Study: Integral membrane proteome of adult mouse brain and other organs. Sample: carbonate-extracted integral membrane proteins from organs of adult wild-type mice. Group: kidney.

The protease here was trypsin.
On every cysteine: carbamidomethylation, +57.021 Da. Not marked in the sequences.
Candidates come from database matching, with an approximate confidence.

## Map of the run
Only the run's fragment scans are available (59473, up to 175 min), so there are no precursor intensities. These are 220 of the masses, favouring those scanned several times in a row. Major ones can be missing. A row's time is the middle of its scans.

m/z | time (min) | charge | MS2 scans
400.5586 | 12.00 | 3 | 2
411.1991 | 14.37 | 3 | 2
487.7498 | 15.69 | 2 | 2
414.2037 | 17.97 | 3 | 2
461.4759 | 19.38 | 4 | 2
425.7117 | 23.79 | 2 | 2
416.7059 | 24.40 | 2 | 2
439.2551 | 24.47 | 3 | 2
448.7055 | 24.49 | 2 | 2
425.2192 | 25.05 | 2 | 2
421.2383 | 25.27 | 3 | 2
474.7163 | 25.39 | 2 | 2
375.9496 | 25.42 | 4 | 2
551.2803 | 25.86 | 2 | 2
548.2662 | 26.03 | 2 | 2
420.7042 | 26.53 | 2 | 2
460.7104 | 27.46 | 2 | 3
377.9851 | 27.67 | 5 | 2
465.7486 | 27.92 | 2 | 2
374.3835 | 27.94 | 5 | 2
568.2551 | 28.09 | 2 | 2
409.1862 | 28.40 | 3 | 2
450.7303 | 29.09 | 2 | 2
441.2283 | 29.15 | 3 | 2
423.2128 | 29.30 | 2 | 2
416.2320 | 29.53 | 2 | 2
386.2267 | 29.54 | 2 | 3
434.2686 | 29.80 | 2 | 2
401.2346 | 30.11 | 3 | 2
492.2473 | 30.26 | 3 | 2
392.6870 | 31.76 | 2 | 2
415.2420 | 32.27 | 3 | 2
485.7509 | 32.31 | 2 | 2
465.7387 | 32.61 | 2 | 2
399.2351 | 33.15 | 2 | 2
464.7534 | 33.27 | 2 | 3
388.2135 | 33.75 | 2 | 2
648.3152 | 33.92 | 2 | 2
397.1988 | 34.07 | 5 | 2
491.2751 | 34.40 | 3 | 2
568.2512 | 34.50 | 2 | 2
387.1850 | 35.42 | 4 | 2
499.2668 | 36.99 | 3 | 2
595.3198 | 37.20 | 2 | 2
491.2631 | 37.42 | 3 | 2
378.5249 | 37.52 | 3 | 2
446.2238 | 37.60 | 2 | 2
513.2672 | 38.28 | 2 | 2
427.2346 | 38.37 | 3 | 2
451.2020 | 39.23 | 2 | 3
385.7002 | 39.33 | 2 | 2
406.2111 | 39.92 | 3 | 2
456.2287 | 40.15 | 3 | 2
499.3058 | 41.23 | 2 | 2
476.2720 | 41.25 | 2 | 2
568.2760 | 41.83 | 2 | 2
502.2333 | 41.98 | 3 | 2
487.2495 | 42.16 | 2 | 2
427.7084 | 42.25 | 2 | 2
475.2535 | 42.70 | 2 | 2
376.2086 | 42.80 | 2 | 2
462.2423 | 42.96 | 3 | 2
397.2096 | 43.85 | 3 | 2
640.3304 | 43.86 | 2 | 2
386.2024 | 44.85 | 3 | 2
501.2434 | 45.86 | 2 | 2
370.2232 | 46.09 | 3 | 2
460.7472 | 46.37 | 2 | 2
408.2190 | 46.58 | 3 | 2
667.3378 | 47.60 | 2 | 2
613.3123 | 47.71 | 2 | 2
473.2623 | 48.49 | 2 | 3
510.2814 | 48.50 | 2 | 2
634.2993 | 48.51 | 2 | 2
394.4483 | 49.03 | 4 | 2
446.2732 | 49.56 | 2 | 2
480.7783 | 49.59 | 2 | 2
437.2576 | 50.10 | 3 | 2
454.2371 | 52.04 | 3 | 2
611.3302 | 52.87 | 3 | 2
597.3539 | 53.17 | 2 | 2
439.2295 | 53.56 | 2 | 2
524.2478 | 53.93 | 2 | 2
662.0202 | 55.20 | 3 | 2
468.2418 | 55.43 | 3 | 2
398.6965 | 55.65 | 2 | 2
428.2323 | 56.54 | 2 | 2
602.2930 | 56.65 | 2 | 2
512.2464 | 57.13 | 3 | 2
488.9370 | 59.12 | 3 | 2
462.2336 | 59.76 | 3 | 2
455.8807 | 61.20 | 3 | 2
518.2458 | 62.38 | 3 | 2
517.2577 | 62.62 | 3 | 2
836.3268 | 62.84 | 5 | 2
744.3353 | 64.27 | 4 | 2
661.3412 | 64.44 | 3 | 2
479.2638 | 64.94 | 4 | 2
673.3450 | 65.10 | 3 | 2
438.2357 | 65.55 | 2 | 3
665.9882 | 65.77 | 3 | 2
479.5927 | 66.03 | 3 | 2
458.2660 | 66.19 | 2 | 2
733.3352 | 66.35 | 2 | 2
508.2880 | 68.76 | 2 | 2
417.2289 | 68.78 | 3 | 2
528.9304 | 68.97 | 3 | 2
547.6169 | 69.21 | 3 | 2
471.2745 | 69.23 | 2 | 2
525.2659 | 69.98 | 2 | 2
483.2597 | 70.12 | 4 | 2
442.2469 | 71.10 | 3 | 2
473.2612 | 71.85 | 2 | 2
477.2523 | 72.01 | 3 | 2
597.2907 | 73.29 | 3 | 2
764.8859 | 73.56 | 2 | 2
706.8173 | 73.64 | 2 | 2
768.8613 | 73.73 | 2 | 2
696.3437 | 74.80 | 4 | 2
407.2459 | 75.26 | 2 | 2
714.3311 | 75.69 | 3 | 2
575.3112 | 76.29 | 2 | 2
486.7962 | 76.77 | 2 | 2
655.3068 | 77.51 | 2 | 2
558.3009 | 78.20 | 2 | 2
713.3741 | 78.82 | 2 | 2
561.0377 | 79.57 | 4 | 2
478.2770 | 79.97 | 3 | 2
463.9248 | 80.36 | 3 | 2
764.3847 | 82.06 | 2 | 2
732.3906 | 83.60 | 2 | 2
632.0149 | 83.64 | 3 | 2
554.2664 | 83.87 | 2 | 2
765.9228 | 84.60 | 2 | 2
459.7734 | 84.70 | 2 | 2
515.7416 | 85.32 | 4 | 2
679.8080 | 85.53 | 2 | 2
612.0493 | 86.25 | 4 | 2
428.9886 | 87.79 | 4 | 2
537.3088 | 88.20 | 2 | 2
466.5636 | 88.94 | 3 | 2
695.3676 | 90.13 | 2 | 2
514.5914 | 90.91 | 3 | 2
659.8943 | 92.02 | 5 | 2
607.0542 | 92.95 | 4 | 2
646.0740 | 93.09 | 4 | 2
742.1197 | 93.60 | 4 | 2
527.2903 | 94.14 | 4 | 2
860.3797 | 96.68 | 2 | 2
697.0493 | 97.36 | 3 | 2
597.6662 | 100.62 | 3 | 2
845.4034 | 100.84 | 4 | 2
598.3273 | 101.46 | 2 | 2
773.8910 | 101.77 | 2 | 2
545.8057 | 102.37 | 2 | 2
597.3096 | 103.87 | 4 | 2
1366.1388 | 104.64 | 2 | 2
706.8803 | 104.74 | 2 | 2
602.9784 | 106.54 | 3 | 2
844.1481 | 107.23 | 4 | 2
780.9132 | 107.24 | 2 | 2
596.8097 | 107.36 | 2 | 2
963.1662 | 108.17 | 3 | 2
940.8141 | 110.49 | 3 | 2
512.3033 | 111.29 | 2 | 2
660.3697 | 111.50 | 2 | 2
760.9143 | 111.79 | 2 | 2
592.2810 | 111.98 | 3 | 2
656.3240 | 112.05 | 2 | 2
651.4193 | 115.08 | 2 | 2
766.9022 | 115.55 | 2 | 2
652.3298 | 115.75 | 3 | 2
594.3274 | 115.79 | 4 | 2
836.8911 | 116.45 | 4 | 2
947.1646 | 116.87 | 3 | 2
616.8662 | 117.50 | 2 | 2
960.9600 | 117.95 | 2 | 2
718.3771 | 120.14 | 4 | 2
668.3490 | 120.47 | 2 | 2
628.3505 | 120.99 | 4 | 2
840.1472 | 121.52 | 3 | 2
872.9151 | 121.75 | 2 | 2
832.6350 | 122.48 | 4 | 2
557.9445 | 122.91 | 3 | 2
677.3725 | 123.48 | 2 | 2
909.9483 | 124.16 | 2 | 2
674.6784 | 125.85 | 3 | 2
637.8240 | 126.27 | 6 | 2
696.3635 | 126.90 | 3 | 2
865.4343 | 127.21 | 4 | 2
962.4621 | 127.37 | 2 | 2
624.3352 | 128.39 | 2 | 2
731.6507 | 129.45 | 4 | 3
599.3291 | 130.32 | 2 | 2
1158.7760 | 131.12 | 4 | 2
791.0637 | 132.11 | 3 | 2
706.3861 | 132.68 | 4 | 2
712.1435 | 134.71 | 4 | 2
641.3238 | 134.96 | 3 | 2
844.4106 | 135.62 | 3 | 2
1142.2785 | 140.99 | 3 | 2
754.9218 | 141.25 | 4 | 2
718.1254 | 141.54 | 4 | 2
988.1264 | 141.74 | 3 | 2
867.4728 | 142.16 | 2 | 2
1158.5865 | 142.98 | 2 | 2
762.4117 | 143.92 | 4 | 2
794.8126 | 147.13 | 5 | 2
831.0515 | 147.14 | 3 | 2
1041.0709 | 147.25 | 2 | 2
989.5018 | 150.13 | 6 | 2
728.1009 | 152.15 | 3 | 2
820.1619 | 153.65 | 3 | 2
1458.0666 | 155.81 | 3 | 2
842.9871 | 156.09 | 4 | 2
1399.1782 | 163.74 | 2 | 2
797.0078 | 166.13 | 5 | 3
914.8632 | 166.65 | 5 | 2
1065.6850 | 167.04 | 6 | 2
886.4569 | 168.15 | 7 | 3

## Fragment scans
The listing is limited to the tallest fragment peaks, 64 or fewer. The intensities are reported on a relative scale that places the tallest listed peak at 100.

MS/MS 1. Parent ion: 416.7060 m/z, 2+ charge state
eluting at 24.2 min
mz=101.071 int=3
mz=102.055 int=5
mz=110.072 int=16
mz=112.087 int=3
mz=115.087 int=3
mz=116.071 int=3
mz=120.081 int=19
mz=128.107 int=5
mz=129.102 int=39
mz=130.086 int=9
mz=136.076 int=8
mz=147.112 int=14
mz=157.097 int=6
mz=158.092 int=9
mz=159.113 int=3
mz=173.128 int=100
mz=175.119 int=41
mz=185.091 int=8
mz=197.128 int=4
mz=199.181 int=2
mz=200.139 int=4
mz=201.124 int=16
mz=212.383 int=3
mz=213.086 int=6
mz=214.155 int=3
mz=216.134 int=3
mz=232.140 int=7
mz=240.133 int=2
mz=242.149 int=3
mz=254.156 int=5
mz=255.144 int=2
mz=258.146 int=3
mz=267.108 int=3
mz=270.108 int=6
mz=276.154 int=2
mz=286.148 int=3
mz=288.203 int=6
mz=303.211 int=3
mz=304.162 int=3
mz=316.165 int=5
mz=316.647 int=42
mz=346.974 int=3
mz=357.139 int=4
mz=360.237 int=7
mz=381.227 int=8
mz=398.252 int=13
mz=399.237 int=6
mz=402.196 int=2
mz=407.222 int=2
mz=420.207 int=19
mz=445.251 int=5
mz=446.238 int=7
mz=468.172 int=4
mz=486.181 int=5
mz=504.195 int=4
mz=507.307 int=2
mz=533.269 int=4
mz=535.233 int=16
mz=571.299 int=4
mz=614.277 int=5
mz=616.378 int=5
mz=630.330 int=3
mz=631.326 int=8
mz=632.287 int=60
What each peak is: 147.112 y1 | 276.154 y2 | 420.207 y4 | 535.233 y5 | 632.287 y6 | 316.647 y6(2+) | 201.124 b2 | 129.102 y1-18 | 130.086 y1-17 | 258.146 y2-18 | 402.196 y4-18 | 614.277 y6-18 | 173.128 a2 | 185.091 int. PD-28 | 213.086 int. PD | 270.108 int. PDG | 357.139 int. PDGS | 486.181 int. PDGSE | 102.055 imm E
Leading candidate: SIPDGSEK, 98%

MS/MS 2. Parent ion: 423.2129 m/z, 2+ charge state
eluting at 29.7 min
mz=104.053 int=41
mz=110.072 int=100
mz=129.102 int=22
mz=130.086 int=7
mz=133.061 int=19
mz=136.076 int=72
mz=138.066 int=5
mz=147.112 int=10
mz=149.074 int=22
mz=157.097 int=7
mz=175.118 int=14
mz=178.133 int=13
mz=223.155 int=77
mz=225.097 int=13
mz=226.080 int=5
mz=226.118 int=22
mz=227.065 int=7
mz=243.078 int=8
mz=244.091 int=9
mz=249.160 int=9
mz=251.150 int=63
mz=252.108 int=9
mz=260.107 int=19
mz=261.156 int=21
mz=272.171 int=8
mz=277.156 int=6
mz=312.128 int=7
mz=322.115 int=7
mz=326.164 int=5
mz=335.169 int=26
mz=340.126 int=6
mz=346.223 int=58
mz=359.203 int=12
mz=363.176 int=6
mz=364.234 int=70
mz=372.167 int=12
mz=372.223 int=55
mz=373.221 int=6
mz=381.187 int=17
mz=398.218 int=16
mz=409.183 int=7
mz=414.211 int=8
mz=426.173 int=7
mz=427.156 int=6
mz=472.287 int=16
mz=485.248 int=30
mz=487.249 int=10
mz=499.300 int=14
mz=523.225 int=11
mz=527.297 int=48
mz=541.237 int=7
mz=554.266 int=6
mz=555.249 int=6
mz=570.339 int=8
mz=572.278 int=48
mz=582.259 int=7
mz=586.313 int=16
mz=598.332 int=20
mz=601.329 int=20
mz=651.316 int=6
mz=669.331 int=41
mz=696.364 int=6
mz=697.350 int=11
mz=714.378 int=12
What each peak is: 147.112 y1 | 372.223 y3 | 487.249 y4 | 586.313 y5 | 714.378 y6 | 260.107 b2 | 129.102 y1-18 | 130.086 y1-17 | 696.364 y6-18 | 697.350 y6-17 | 243.078 b2-17 | 414.211 prec-18(2+) | 104.053 imm M
Leading candidate: MQVDPQK, 99%
Probable second peptide in the scan: HIIYAPSSHNK, charge 3, m/z 422.89; its peaks: 251.150 b2 | 261.156 y2 | 364.234 b3 | 485.248 y4 | 527.297 b4 | 572.278 y5 | 598.332 b5 | 669.331 y6

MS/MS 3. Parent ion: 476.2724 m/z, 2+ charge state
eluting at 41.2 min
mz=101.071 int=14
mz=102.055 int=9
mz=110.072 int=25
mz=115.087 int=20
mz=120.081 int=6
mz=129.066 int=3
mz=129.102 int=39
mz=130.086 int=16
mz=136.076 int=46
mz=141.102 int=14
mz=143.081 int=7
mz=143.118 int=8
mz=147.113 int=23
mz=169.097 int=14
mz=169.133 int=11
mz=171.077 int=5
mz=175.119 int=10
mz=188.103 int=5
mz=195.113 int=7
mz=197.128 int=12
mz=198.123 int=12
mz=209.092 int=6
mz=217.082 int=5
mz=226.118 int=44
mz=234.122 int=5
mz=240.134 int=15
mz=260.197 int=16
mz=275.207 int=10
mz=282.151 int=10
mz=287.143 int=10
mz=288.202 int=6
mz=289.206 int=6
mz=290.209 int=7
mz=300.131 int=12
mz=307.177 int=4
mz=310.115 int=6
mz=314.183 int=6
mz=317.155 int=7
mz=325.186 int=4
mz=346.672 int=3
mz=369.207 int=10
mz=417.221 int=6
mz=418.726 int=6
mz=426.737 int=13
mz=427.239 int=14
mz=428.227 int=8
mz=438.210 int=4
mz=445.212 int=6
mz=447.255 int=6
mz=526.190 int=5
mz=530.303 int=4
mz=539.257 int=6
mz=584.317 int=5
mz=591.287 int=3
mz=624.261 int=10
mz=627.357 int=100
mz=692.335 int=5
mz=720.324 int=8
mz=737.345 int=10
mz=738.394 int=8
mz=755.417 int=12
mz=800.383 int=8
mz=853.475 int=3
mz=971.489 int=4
What each peak is: 175.119 y1 | 417.221 y3 | 530.303 y4 | 627.357 y5 | 314.183 y5(2+) | 755.417 y6 | 426.737 y7(2+) | 197.128 b2 | 325.186 b3 | 738.394 y6-17 | 307.177 b3-18 | 169.133 a2 | 101.071 imm Q | 427.239 y7(2+) iso1
Leading candidate: VPQPLNQR, 99%

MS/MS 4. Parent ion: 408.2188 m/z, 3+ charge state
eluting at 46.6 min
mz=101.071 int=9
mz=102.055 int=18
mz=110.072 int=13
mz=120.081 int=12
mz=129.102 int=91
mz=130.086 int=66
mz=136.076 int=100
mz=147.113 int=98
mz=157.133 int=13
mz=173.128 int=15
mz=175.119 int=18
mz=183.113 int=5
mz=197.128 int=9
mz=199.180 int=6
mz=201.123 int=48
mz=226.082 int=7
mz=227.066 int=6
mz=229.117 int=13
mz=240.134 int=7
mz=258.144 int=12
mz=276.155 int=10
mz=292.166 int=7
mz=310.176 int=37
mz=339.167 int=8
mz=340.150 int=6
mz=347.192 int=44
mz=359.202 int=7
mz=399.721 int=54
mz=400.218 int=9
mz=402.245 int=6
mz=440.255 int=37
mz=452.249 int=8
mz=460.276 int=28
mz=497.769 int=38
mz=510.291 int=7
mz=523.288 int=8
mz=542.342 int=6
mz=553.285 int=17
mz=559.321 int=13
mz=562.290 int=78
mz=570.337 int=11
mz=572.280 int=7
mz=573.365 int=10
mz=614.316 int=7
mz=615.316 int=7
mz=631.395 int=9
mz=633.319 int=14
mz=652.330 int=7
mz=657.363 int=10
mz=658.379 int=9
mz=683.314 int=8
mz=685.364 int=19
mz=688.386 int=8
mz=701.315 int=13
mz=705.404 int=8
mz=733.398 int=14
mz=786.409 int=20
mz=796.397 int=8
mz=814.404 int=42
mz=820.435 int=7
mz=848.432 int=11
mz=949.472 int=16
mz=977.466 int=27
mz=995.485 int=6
What each peak is: 147.113 y1 | 310.176 y2 | 510.291 y4 | 440.255 y7(2+) | 497.769 y8(2+) | 562.290 y9(2+) | 229.117 b2 | 129.102 y1-18 | 130.086 y1-17 | 292.166 y2-18 | 553.285 y9-18(2+) | 201.123 a2 | 102.055 imm E | 136.076 imm Y
Leading candidate: VEDNRVSLYK, 99%

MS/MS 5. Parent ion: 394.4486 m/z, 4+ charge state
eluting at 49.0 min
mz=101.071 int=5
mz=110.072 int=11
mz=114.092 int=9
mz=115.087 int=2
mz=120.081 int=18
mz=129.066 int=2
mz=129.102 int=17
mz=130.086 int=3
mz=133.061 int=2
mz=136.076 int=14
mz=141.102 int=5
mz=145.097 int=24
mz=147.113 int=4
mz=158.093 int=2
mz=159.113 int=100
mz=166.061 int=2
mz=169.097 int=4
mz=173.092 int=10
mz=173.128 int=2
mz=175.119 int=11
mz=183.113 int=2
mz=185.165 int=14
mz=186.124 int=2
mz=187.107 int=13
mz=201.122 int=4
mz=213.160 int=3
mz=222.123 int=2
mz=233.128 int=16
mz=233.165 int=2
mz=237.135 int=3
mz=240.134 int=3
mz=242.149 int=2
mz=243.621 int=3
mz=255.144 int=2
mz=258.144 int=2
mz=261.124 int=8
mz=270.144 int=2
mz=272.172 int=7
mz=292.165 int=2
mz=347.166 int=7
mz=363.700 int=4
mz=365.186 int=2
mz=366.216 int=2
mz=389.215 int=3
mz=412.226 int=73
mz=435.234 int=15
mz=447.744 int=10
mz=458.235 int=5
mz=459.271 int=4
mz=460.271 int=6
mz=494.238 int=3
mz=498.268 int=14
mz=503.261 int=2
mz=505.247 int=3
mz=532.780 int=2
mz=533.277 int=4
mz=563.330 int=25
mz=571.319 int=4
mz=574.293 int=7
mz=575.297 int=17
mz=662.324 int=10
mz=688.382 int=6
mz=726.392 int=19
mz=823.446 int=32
What each peak is: 175.119 y1 | 347.166 y3 | 494.238 y4 | 662.324 y6 | 258.144 b2 | 158.093 y1-17 | 505.247 y9-17(2+) | 240.134 b2-18 | 101.071 imm Q | 110.072 imm H | 120.081 imm F | 136.076 imm Y
Leading candidate: EKQYQVHPAFGDR, 90%
Probable second peptide in the scan: SVTAPYKYPR, charge 3, m/z 394.55; its peaks: 187.107 b2 | 272.172 y2 | 435.234 y3 | 563.330 y4 | 726.392 y5 | 823.446 y6

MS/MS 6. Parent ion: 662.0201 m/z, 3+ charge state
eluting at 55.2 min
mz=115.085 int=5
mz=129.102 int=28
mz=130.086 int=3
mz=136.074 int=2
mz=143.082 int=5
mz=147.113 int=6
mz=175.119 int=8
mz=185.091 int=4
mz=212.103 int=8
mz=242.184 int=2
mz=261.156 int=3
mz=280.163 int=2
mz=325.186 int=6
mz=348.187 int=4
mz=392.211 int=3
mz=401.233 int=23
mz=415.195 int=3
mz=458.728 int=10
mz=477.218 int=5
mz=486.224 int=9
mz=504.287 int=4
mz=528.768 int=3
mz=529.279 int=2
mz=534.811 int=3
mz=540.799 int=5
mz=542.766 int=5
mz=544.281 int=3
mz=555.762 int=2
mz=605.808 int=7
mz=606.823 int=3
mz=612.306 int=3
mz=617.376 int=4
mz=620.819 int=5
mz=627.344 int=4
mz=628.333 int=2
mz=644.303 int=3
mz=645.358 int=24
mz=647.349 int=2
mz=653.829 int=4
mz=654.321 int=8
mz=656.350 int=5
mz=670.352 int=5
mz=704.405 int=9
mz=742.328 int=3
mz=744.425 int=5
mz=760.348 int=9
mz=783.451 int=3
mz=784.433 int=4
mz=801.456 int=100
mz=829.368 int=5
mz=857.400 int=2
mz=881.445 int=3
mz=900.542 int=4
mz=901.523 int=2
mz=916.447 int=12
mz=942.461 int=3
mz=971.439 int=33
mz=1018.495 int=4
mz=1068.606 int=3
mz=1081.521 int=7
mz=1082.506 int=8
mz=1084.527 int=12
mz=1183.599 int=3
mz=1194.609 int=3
What each peak is: 175.119 y1 | 504.287 y4 | 617.376 y5 | 704.405 y6 | 801.456 y7 | 401.233 y7(2+) | 143.082 b2 | 760.348 b8 | 857.400 b9 | 971.439 b10 | 486.224 b10(2+) | 1084.527 b11 | 542.766 b11(2+) | 1183.599 b12 | 783.451 y7-18 | 784.433 y7-17 | 212.103 b3-18 | 742.328 b8-18 | 477.218 b10-18(2+) | 115.085 a2 | 656.350 prec-17(3+) | 185.091 int. PS | 325.186 int. PNL | 627.344 int. PSISNK
Leading candidate: AASGTKEDPNLVPSISNKR, 99%

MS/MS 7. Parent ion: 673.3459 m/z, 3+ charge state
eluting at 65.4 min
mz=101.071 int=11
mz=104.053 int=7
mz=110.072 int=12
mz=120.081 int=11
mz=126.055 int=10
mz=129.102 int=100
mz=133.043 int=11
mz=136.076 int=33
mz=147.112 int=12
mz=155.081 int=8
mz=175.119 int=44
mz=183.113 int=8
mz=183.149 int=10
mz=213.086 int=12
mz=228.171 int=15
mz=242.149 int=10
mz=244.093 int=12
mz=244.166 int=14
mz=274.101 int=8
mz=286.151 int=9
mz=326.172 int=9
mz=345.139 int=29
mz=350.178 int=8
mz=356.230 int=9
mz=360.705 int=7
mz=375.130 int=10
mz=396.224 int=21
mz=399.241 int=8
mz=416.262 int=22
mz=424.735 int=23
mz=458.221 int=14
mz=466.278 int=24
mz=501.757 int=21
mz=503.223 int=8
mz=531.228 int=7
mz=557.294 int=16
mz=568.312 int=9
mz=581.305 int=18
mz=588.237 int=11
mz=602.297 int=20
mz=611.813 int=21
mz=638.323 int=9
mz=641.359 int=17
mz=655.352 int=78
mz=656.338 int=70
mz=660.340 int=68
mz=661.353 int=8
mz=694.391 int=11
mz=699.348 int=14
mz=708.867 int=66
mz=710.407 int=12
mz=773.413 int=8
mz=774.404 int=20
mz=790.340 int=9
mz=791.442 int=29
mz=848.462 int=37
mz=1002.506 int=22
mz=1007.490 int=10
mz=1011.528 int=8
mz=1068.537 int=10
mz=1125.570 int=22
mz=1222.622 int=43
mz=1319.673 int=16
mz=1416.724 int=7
What each peak is: 175.119 y1 | 466.278 y3 | 581.305 y4 | 694.391 y5 | 791.442 y6 | 396.224 y6(2+) | 848.462 y7 | 424.735 y7(2+) | 1011.528 y8 | 1068.537 y9 | 1125.570 y10 | 1222.622 y11 | 611.813 y11(2+) | 1319.673 y12 | 660.340 y12(2+) | 1416.724 y13 | 708.867 y13(2+) | 228.171 b2 | 356.230 b3 | 602.297 b5 | 699.348 b6 | 350.178 b6(2+) | 1007.490 b10 | 155.081 int. PG | 244.093 int. QD | 326.172 int. PID | 375.130 int. QDM | 101.071 imm Q | 104.053 imm M | 136.076 imm Y
Leading candidate: VKQDMPPPGGYGPIDYKR, 99%

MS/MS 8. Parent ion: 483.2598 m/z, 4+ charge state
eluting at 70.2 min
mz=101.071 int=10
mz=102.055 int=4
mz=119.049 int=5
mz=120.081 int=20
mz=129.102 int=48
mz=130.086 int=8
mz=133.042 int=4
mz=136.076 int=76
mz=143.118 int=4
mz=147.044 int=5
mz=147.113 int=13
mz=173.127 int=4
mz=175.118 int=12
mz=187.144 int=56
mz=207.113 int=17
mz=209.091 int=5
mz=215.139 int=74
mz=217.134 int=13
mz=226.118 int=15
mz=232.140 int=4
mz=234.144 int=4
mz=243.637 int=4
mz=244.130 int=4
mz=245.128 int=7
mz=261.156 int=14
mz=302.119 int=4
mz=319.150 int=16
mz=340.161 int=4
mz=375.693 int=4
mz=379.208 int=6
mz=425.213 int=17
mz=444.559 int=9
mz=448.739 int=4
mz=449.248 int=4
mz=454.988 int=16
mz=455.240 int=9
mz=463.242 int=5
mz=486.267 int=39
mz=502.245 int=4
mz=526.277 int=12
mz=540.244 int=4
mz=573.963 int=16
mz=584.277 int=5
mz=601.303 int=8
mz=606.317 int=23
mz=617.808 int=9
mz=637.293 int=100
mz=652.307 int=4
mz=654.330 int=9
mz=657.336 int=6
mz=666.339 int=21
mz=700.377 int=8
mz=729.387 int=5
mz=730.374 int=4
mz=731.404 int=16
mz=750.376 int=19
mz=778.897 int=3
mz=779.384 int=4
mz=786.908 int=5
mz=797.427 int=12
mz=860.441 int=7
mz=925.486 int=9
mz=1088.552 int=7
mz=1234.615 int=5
What each peak is: 147.113 y1 | 261.156 y2 | 486.267 y4 | 243.637 y4(2+) | 729.387 y6 | 652.307 y11(2+) | 730.374 y12(2+) | 786.908 y13(2+) | 860.441 y14(2+) | 573.963 y14(3+) | 606.317 y15(3+) | 454.988 y15(4+) | 129.102 y1-18 | 130.086 y1-17 | 244.130 y2-17 | 502.245 y8-17(2+) | 340.161 int. PQN | 101.071 imm Q | 120.081 imm F | 136.076 imm Y | 455.240 y15(4+) iso1
Leading candidate: IPFIRPADQYKDPQNK, 99%

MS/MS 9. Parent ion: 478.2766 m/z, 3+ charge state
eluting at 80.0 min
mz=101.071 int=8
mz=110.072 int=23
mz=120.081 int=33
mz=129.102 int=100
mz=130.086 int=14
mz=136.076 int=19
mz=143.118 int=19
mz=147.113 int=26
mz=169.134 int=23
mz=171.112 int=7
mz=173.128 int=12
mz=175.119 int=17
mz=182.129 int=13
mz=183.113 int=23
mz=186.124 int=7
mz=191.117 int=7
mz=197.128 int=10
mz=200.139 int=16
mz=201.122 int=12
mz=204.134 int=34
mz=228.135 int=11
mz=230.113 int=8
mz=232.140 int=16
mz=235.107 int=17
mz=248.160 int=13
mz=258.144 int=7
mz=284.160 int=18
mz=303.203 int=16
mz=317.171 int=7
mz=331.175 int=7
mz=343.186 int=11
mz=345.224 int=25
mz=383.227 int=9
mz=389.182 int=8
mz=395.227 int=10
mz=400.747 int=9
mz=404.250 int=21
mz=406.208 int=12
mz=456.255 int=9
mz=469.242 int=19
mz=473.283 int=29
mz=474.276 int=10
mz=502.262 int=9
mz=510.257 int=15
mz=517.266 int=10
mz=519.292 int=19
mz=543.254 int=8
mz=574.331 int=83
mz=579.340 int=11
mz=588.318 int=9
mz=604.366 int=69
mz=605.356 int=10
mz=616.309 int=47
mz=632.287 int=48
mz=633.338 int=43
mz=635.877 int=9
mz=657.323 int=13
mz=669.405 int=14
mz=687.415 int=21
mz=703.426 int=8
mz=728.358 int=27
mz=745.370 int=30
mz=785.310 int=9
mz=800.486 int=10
What each peak is: 147.113 y1 | 204.134 y2 | 303.203 y3 | 404.250 y4 | 604.366 y6 | 800.486 y8 | 400.747 y8(2+) | 406.208 b3 | 519.292 b4 | 633.338 b5 | 317.171 b5(2+) | 129.102 y1-18 | 130.086 y1-17 | 186.124 y2-18 | 389.182 b3-17 | 502.262 b4-17 | 616.309 b5-17 | 284.160 int. PVS | 136.076 imm Y
Leading candidate: KYNINPVSLTVGK, 99%
Probable second peptide in the scan: KETSADILTQIGR, charge 3, m/z 477.93; its peaks: 175.119 y1 | 232.140 y2 | 258.144 b2 | 345.224 y3 | 473.283 y4 | 574.331 y5 | 632.287 b6 | 687.415 y6 | 745.370 b7

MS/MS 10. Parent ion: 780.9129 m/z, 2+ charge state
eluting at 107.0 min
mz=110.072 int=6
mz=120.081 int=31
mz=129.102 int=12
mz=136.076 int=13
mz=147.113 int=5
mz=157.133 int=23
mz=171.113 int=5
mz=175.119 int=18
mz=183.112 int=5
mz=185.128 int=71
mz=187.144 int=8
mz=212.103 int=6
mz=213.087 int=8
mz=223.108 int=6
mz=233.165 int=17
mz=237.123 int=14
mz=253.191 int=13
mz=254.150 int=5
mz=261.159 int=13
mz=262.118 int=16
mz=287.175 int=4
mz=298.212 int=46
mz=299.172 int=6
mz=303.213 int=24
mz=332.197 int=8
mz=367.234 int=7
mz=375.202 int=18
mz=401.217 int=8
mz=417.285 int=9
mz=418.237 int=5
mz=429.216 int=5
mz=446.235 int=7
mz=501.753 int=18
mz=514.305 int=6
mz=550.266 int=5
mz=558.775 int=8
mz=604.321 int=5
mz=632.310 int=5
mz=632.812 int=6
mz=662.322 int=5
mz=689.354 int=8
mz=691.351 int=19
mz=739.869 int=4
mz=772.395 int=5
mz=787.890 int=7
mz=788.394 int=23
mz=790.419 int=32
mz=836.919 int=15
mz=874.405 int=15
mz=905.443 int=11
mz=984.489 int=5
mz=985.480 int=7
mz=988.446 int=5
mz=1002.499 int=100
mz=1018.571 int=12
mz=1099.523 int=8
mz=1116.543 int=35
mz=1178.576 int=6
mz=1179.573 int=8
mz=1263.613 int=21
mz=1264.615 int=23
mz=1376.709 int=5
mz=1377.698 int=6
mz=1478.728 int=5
What each peak is: 147.113 y1 | 303.213 y2 | 418.237 y3 | 604.321 y4 | 691.351 y5 | 790.419 y6 | 905.443 y7 | 1002.499 y8 | 501.753 y8(2+) | 1116.543 y9 | 558.775 y9(2+) | 1263.613 y10 | 632.310 y10(2+) | 185.128 b2 | 298.212 b3 | 129.102 y1-18 | 401.217 y3-17 | 984.489 y8-18 | 985.480 y8-17 | 1099.523 y9-17 | 550.266 y9-17(2+) | 157.133 a2 | 772.395 prec-17(2+) | 212.103 int. NP | 213.087 int. PD | 233.165 int. LF-28 | 261.159 int. LF | 262.118 int. FN | 332.197 int. ALF | 375.202 int. LFN | 120.081 imm F | 632.812 y10(2+) iso1 | 1264.615 y10 iso1
Leading candidate: LALFNPDVSWDRK, 99%

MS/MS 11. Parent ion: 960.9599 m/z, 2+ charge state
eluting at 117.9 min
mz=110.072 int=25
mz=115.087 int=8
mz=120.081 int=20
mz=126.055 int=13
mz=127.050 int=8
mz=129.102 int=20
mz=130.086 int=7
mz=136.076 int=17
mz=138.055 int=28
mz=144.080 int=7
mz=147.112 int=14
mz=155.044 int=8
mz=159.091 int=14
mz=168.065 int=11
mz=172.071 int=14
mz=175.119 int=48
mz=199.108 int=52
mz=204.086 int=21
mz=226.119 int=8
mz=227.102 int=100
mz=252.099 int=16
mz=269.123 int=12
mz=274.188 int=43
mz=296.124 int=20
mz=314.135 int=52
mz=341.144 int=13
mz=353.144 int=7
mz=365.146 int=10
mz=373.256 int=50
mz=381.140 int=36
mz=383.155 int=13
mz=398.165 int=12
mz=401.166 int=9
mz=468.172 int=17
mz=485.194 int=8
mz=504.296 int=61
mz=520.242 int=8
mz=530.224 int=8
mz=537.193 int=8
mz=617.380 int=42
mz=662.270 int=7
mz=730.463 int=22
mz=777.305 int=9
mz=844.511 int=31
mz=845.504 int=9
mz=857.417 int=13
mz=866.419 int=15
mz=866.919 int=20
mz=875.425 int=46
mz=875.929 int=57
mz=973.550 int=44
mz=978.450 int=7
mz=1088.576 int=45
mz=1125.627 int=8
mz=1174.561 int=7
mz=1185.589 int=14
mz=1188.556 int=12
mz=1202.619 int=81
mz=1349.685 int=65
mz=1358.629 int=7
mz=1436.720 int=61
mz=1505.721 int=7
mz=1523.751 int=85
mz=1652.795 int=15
What each peak is: 175.119 y1 | 274.188 y2 | 373.256 y3 | 504.296 y4 | 617.380 y5 | 730.463 y6 | 844.511 y7 | 973.550 y8 | 1088.576 y9 | 1202.619 y10 | 1349.685 y11 | 1436.720 y12 | 1523.751 y13 | 1652.795 y14 | 875.425 y15(2+) | 172.071 b2 | 269.123 b3 | 398.165 b4 | 485.194 b5 | 1185.589 y10-17 | 866.419 y15-18(2+) | 866.919 y15-17(2+) | 155.044 b2-17 | 252.099 b3-17 | 381.140 b4-17 | 468.172 b5-17 | 199.108 int. PE-28 | 227.102 int. PE | 296.124 int. PES-18 | 314.135 int. PES | 341.144 int. NPE | 401.166 int. PESS | 120.081 imm F | 875.929 y15(2+) iso1
Leading candidate: GNPESSFNDENLLMVVR, 99%

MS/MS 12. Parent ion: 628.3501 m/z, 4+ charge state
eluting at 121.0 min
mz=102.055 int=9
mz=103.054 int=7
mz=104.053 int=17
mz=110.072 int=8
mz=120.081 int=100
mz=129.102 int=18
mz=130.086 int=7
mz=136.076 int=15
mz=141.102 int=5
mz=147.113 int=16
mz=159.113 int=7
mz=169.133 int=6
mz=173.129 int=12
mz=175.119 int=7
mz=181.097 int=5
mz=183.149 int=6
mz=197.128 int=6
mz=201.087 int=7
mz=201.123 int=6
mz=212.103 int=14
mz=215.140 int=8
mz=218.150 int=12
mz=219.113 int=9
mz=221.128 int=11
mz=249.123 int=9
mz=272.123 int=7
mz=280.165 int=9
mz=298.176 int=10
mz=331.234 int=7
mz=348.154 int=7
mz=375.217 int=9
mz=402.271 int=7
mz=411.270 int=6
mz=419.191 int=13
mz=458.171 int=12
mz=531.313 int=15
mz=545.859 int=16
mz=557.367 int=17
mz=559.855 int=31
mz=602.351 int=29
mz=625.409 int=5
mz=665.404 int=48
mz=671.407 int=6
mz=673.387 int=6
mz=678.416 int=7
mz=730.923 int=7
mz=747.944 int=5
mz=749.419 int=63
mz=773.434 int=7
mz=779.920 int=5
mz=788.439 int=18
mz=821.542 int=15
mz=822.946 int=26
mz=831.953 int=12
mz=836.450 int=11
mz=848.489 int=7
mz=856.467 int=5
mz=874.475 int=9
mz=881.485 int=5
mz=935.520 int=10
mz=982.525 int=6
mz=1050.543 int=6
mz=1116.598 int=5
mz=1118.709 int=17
What each peak is: 147.113 y1 | 218.150 y2 | 331.234 y3 | 402.271 y4 | 531.313 y5 | 602.351 y6 | 749.419 y7 | 375.217 y7(2+) | 848.489 y8 | 935.520 y9 | 1050.543 y10 | 625.409 b5 | 821.542 b7 | 411.270 b7(2+) | 1118.709 b10 | 559.855 b10(2+) | 665.404 b12(2+) | 730.923 b13(2+) | 788.439 b14(2+) | 831.953 b15(2+) | 881.485 b16(2+) | 129.102 y1-18 | 130.086 y1-17 | 201.123 y2-17 | 779.920 b14-17(2+) | 822.946 b15-18(2+) | 169.133 int. PV-28 | 197.128 int. PV | 201.087 int. AE | 212.103 int. PN | 219.113 int. FA | 272.123 int. AEA | 280.165 int. PSL-18 | 298.176 int. PSL | 348.154 int. FAE | 419.191 int. FAEA | 458.171 int. PNMD | 102.055 imm E | 104.053 imm M | 120.081 imm F
Leading candidate: RILNKPVPSLPNMDSVFAEAIAK, 99%

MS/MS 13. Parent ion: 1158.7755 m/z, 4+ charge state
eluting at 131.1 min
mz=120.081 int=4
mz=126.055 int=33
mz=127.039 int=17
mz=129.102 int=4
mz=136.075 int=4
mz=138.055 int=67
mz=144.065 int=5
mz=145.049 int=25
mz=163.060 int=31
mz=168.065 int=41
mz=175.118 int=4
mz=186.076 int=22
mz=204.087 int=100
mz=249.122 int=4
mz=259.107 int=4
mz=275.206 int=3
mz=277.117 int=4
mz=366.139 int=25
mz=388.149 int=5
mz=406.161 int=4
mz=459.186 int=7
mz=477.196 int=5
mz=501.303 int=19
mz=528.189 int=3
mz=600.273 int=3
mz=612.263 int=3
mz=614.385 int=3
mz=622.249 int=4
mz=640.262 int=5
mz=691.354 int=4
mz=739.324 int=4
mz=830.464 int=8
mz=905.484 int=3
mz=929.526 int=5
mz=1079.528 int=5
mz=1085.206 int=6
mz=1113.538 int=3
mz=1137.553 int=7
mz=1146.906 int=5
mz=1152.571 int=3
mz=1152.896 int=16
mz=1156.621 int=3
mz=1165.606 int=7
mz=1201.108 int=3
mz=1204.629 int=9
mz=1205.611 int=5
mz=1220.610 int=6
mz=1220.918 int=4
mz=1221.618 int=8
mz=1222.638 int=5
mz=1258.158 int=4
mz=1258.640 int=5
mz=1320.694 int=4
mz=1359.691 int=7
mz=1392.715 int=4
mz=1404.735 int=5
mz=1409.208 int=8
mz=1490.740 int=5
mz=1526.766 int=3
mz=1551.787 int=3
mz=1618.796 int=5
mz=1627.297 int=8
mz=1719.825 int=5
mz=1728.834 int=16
What each peak is: 275.206 y2 | 501.303 y4 | 614.385 y5 | 830.464 y7 | 929.526 y8 | 1204.629 y11 | 1404.735 y13 | 1551.787 y14 | 1165.606 y22(2+) | 1201.108 y23(2+) | 1258.158 y24(2+) | 277.117 b2 | 406.161 b3 | 477.196 b4 | 640.262 b5 | 739.324 b6 | 129.102 y1-18 | 259.107 b2-18 | 388.149 b3-18 | 459.186 b4-18 | 622.249 b5-18 | 249.122 a2 | 612.263 a5 | 138.055 oxonium HexNAc fragment | 144.065 oxonium HexNAc fragment | 168.065 oxonium HexNAc-2H2O | 186.076 oxonium HexNAc-H2O | 204.087 oxonium HexNAc | 366.139 oxonium HexHexNAc | 528.189 oxonium Hex2HexNAc | 1085.206 Y0(3+) | 1152.896 Y1(3+) | 1220.610 Y2(3+) | 1627.297 Y0(2+) | 1728.834 Y1(2+) | 120.081 imm F | 136.075 imm Y
Leading candidate: EFEAYVN[+1378.4757]ASGEHGIVVFSLGSMVSEIPEKK, 90%

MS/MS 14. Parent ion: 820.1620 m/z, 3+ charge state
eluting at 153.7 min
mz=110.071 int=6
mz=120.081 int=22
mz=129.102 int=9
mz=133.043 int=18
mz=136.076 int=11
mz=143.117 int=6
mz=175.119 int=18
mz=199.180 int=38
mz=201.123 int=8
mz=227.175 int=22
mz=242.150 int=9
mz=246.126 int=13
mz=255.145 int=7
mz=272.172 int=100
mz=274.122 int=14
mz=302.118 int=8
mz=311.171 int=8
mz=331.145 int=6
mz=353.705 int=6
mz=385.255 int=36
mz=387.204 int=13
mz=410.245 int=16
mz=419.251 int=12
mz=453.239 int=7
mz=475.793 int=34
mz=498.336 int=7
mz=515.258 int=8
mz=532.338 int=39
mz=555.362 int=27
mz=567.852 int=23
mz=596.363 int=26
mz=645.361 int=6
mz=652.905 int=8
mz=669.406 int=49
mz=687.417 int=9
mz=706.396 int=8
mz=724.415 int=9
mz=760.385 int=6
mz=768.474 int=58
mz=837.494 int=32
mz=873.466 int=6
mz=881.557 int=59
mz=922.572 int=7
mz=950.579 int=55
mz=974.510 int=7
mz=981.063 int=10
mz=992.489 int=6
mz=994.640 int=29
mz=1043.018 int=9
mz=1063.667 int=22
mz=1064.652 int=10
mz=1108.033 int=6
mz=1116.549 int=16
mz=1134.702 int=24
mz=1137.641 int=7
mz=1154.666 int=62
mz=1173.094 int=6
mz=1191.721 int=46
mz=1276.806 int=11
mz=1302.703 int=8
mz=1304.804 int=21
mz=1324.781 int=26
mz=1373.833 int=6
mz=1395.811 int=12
What each peak is: 175.119 y1 | 272.172 y2 | 385.255 y3 | 498.336 y4 | 555.362 y5 | 669.406 y6 | 768.474 y7 | 881.557 y8 | 994.640 y9 | 1154.666 y10 | 1324.781 y12 | 1395.811 y13 | 724.415 b7 | 837.494 b8 | 419.251 b8(2+) | 950.579 b9 | 475.793 b9(2+) | 1063.667 b10 | 532.338 b10(2+) | 1134.702 b11 | 567.852 b11(2+) | 1191.721 b12 | 596.363 b12(2+) | 1304.804 b13 | 652.905 b13(2+) | 981.063 b19(2+) | 255.145 y2-17 | 1137.641 y10-17 | 706.396 b7-18 | 353.705 b7-18(2+) | 410.245 b8-18(2+) | 1276.806 a13 | 201.123 int. SL | 242.150 int. QL | 246.126 int. IC-28 | 274.122 int. IC | 331.145 int. GIC | 387.204 int. ICI | 133.043 imm C(cam)
Leading candidate: RPAQLASLLLAGICILVNGIIPR, 99%
Probable second peptide in the scan: ILFTGNMEHLEVVTLDIQEQK, charge 3, m/z 819.76; its peaks: 227.175 b2 | 645.361 y5 | 760.385 y6 | 873.466 y7 | 974.510 y8

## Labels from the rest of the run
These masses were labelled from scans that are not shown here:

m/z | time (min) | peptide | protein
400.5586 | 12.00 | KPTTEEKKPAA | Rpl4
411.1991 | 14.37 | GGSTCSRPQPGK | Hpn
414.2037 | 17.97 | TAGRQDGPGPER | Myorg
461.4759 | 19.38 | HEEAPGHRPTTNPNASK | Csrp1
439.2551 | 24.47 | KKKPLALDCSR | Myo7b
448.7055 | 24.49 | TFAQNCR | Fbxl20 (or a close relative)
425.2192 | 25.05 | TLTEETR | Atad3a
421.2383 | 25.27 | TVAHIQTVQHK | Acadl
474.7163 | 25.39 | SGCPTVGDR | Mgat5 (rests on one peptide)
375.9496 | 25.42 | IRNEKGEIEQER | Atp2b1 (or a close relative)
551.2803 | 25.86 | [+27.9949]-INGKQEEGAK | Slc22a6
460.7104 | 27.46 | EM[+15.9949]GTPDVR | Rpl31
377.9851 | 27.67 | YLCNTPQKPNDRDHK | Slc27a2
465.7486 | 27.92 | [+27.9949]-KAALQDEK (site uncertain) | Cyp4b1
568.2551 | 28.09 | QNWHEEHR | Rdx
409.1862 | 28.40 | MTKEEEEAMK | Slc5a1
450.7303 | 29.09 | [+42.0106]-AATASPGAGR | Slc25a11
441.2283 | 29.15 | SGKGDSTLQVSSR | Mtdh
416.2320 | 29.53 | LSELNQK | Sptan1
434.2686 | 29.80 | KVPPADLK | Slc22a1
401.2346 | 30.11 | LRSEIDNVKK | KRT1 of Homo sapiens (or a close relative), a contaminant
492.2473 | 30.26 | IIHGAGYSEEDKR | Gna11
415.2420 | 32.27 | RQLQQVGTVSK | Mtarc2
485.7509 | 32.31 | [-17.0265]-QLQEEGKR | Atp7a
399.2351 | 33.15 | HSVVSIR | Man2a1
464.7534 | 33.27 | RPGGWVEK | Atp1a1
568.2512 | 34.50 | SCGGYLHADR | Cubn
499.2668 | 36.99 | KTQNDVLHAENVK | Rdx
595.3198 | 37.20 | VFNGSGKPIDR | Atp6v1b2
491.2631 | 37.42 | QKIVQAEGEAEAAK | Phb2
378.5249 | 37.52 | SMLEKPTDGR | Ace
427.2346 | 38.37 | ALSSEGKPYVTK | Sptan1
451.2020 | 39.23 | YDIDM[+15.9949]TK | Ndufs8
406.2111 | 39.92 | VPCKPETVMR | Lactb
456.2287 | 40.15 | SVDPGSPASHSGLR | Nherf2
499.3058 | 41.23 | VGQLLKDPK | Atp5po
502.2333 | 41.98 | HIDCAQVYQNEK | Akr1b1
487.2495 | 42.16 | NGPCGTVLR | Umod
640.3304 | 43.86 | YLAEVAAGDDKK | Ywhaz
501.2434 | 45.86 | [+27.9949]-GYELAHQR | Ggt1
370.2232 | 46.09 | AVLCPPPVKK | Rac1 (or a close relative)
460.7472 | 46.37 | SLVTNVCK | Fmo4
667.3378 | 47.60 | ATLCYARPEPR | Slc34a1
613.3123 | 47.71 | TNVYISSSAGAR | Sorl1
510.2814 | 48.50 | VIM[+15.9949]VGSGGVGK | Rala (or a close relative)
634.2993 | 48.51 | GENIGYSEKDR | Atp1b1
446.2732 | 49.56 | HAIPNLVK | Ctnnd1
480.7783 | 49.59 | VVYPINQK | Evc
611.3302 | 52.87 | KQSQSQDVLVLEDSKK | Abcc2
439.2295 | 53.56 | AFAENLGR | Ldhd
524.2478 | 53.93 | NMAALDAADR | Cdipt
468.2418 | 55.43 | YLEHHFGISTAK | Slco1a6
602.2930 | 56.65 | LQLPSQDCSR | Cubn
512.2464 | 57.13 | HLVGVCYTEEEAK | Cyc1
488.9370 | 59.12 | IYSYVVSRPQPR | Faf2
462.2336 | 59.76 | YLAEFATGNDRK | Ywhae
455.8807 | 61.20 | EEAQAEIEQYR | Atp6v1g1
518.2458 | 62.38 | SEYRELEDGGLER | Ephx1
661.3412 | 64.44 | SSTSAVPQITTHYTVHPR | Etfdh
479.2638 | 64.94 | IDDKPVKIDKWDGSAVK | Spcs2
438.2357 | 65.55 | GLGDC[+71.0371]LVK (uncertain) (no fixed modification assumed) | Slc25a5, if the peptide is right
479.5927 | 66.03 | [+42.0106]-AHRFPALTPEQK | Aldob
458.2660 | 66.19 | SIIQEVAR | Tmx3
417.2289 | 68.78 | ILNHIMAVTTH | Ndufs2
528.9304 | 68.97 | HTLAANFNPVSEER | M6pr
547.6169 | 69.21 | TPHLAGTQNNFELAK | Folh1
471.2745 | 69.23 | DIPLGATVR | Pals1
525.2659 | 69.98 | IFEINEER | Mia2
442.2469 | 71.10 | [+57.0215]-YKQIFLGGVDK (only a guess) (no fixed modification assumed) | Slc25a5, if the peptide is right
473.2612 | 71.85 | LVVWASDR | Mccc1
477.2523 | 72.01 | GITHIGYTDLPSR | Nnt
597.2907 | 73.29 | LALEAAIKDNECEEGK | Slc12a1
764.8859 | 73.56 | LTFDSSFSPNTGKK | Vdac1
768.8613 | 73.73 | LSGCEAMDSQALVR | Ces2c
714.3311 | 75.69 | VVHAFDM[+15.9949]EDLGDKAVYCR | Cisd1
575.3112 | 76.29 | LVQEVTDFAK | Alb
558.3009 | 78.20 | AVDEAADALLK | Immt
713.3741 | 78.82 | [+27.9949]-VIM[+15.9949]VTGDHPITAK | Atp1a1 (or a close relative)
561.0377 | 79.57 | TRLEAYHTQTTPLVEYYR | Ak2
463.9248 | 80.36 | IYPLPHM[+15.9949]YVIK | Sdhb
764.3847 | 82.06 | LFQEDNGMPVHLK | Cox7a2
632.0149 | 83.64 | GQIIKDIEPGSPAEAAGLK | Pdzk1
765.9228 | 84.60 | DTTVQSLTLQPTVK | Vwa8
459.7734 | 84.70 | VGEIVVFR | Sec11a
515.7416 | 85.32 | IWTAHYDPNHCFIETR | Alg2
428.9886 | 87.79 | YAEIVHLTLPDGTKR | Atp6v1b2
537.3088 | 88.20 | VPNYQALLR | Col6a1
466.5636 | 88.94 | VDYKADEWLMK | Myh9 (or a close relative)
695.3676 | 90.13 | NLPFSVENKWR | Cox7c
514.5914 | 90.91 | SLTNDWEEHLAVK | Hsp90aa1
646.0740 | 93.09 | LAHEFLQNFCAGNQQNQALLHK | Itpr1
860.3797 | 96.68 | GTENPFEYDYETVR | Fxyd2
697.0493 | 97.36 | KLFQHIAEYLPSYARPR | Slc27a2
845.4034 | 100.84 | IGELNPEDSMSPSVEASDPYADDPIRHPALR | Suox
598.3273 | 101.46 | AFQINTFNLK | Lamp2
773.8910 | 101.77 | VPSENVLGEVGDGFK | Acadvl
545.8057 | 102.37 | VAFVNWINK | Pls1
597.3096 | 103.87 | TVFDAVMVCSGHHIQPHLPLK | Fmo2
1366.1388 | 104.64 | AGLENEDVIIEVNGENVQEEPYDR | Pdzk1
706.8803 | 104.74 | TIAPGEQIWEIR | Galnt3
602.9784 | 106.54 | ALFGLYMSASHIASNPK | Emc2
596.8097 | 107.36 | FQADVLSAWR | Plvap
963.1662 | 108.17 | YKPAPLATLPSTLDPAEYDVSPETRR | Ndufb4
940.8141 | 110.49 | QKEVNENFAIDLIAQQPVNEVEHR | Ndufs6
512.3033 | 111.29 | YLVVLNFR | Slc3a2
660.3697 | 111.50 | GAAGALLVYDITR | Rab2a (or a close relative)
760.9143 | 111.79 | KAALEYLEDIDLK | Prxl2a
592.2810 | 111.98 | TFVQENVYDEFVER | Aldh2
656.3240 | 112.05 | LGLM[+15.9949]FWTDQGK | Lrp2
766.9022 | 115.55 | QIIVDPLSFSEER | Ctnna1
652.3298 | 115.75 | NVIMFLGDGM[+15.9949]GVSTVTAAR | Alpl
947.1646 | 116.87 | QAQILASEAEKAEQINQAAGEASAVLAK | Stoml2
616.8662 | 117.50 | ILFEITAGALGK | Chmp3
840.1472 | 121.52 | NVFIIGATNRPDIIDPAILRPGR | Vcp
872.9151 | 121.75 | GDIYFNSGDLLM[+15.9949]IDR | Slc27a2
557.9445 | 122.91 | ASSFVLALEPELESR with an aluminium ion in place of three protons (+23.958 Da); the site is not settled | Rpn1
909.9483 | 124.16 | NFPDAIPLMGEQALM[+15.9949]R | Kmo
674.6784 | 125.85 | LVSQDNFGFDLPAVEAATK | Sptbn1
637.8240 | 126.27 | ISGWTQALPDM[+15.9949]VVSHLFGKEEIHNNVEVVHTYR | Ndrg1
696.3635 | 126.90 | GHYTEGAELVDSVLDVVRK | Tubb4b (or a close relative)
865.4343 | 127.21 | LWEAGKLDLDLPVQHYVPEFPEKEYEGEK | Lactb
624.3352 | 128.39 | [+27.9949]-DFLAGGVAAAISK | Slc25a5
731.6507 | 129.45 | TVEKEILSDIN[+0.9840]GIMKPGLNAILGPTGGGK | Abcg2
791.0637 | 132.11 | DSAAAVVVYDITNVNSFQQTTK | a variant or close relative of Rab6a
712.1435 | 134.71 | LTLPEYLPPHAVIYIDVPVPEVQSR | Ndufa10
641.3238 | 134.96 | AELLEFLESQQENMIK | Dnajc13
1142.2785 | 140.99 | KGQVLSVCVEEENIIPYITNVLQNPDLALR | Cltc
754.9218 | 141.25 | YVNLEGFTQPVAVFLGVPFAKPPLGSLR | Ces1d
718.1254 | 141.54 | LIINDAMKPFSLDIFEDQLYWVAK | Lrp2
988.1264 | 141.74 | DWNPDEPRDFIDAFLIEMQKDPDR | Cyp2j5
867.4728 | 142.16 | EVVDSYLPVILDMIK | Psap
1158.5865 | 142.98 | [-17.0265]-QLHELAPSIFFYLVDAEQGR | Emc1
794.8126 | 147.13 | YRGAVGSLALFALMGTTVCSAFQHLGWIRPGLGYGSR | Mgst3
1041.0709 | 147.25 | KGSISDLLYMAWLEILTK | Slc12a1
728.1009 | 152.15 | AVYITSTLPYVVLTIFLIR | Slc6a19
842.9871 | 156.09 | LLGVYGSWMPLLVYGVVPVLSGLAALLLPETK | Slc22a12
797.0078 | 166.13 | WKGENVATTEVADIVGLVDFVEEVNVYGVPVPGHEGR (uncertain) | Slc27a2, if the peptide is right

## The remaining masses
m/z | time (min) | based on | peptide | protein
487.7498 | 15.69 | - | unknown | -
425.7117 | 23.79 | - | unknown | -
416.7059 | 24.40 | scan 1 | SIPDGSEK | Hk1
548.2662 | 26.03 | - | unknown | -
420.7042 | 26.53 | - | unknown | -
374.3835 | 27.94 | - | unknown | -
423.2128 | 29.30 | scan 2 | MQVDPQK | Slc25a3
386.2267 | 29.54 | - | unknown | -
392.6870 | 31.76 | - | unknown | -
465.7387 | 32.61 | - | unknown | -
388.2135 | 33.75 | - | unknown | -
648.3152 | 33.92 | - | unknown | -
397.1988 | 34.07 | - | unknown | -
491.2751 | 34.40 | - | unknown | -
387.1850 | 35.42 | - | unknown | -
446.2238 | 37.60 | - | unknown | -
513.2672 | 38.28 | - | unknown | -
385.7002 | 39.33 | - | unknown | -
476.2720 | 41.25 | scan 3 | VPQPLNQR | Ca14
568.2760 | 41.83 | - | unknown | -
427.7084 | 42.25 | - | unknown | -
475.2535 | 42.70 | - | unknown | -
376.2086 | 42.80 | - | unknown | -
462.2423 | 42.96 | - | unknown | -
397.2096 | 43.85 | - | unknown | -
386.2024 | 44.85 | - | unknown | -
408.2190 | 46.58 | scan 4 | VEDNRVSLYK | Fmo2
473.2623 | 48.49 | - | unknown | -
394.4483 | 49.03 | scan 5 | EKQYQVHPAFGDR | Prodh
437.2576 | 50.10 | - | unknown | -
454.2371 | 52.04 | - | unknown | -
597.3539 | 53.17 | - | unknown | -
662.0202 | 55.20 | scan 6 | AASGTKEDPNLVPSISNKR | Cox5b
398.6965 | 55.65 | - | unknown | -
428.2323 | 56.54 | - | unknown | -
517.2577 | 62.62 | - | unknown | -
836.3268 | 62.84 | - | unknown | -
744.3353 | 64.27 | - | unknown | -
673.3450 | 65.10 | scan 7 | VKQDMPPPGGYGPIDYKR | Ndufa13
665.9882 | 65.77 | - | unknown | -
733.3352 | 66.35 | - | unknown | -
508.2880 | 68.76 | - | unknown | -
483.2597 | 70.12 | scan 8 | IPFIRPADQYKDPQNK | Myo6
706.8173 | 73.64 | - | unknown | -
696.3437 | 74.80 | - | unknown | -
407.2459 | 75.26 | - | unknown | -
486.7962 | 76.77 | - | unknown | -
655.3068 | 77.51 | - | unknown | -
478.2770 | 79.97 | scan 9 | KYNINPVSLTVGK | Aass
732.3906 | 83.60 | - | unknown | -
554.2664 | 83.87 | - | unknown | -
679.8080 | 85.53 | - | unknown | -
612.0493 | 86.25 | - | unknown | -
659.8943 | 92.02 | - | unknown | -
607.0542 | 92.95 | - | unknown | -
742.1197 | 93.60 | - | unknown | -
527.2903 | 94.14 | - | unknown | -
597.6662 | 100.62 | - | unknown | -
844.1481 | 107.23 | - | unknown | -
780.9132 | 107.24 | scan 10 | LALFNPDVSWDRK | Ndufa4
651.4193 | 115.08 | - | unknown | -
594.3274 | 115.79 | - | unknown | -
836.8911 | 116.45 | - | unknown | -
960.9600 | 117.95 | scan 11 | GNPESSFNDENLLMVVR | Cyp2d9
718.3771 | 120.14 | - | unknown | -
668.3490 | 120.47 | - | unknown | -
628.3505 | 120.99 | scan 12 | RILNKPVPSLPNMDSVFAEAIAK | Ehhadh
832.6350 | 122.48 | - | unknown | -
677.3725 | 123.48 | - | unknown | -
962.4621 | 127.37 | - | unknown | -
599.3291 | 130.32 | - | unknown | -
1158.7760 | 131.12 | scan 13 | EFEAYVN[+1378.4757]ASGEHGIVVFSLGSMVSEIPEKK | Ugt1a7 (or a close relative)
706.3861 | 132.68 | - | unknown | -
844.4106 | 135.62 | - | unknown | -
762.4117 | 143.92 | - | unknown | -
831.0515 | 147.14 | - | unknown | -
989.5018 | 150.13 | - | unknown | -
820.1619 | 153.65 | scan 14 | RPAQLASLLLAGICILVNGIIPR | Slc22a6
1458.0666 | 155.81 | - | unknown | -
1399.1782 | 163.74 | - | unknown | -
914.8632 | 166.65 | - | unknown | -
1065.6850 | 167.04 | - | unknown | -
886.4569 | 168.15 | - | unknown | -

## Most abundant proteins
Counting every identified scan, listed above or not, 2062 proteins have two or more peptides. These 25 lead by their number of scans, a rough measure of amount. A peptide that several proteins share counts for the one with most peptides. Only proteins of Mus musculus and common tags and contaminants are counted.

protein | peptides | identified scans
Sodium/potassium-transporting ATPase subunit alpha-1 (Atp1a1, Q8VDN2) | 164 | 727
Low-density lipoprotein receptor-related protein 2 (Lrp2, A2ARV4) | 254 | 623
Long-chain fatty acid transport protein 2 (Slc27a2, O35488) | 124 | 454
ADP/ATP translocase 2 (Slc25a5, P51881) | 79 | 453
Cytochrome P450 4B1 (Cyp4b1, Q64462) | 93 | 331
Aminopeptidase N (Anpep, P97449) | 75 | 279
Na(+)/H(+) exchange regulatory cofactor NHE-RF3 (Pdzk1, Q9JIL4) | 77 | 262
Non-selective voltage-gated ion channel VDAC1 (Vdac1, Q60932) | 50 | 254
Meprin A subunit alpha (Mep1a, P28825) | 65 | 243
Actin, cytoplasmic 2 (Actg1, P63260) | 60 | 229
Cubilin (Cubn, Q9JLB4) | 126 | 228
Spectrin alpha chain, non-erythrocytic 1 (Sptan1, P16546) | 158 | 207
MICOS complex subunit Mic60 (Immt, Q8CAQ8) | 91 | 187
Spectrin beta chain, non-erythrocytic 1 (Sptbn1, Q62261) | 128 | 179
Solute carrier family 25 member 3 (Slc25a3, Q8VEM8) | 44 | 174
NADH-ubiquinone oxidoreductase 75 kDa subunit, mitochondrial (Ndufs1, Q91VD9) | 61 | 171
UDP-glucuronosyltransferase 1A7 (Ugt1a7, Q6ZQM8) | 55 | 171
Cytochrome b-c1 complex subunit 1, mitochondrial (Uqcrc1, Q9CZ13) | 41 | 165
Glutathione hydrolase 1 proenzyme (Ggt1, Q60928) | 53 | 163
UDP-glucuronosyltransferase 3A2 (Ugt3a2, Q8JZZ0) | 41 | 156
Amino acid transporter heavy chain SLC3A1 (Slc3a1, Q91WV7) | 65 | 154
Electrogenic sodium bicarbonate cotransporter 1 (Slc4a4, O88343) | 66 | 151
Meprin A subunit beta (Mep1b, Q61847) | 46 | 149
Sodium/potassium-transporting ATPase subunit beta-1 (Atp1b1, P14094) | 44 | 148
NAD(P) transhydrogenase, mitochondrial (Nnt, Q61941) | 59 | 145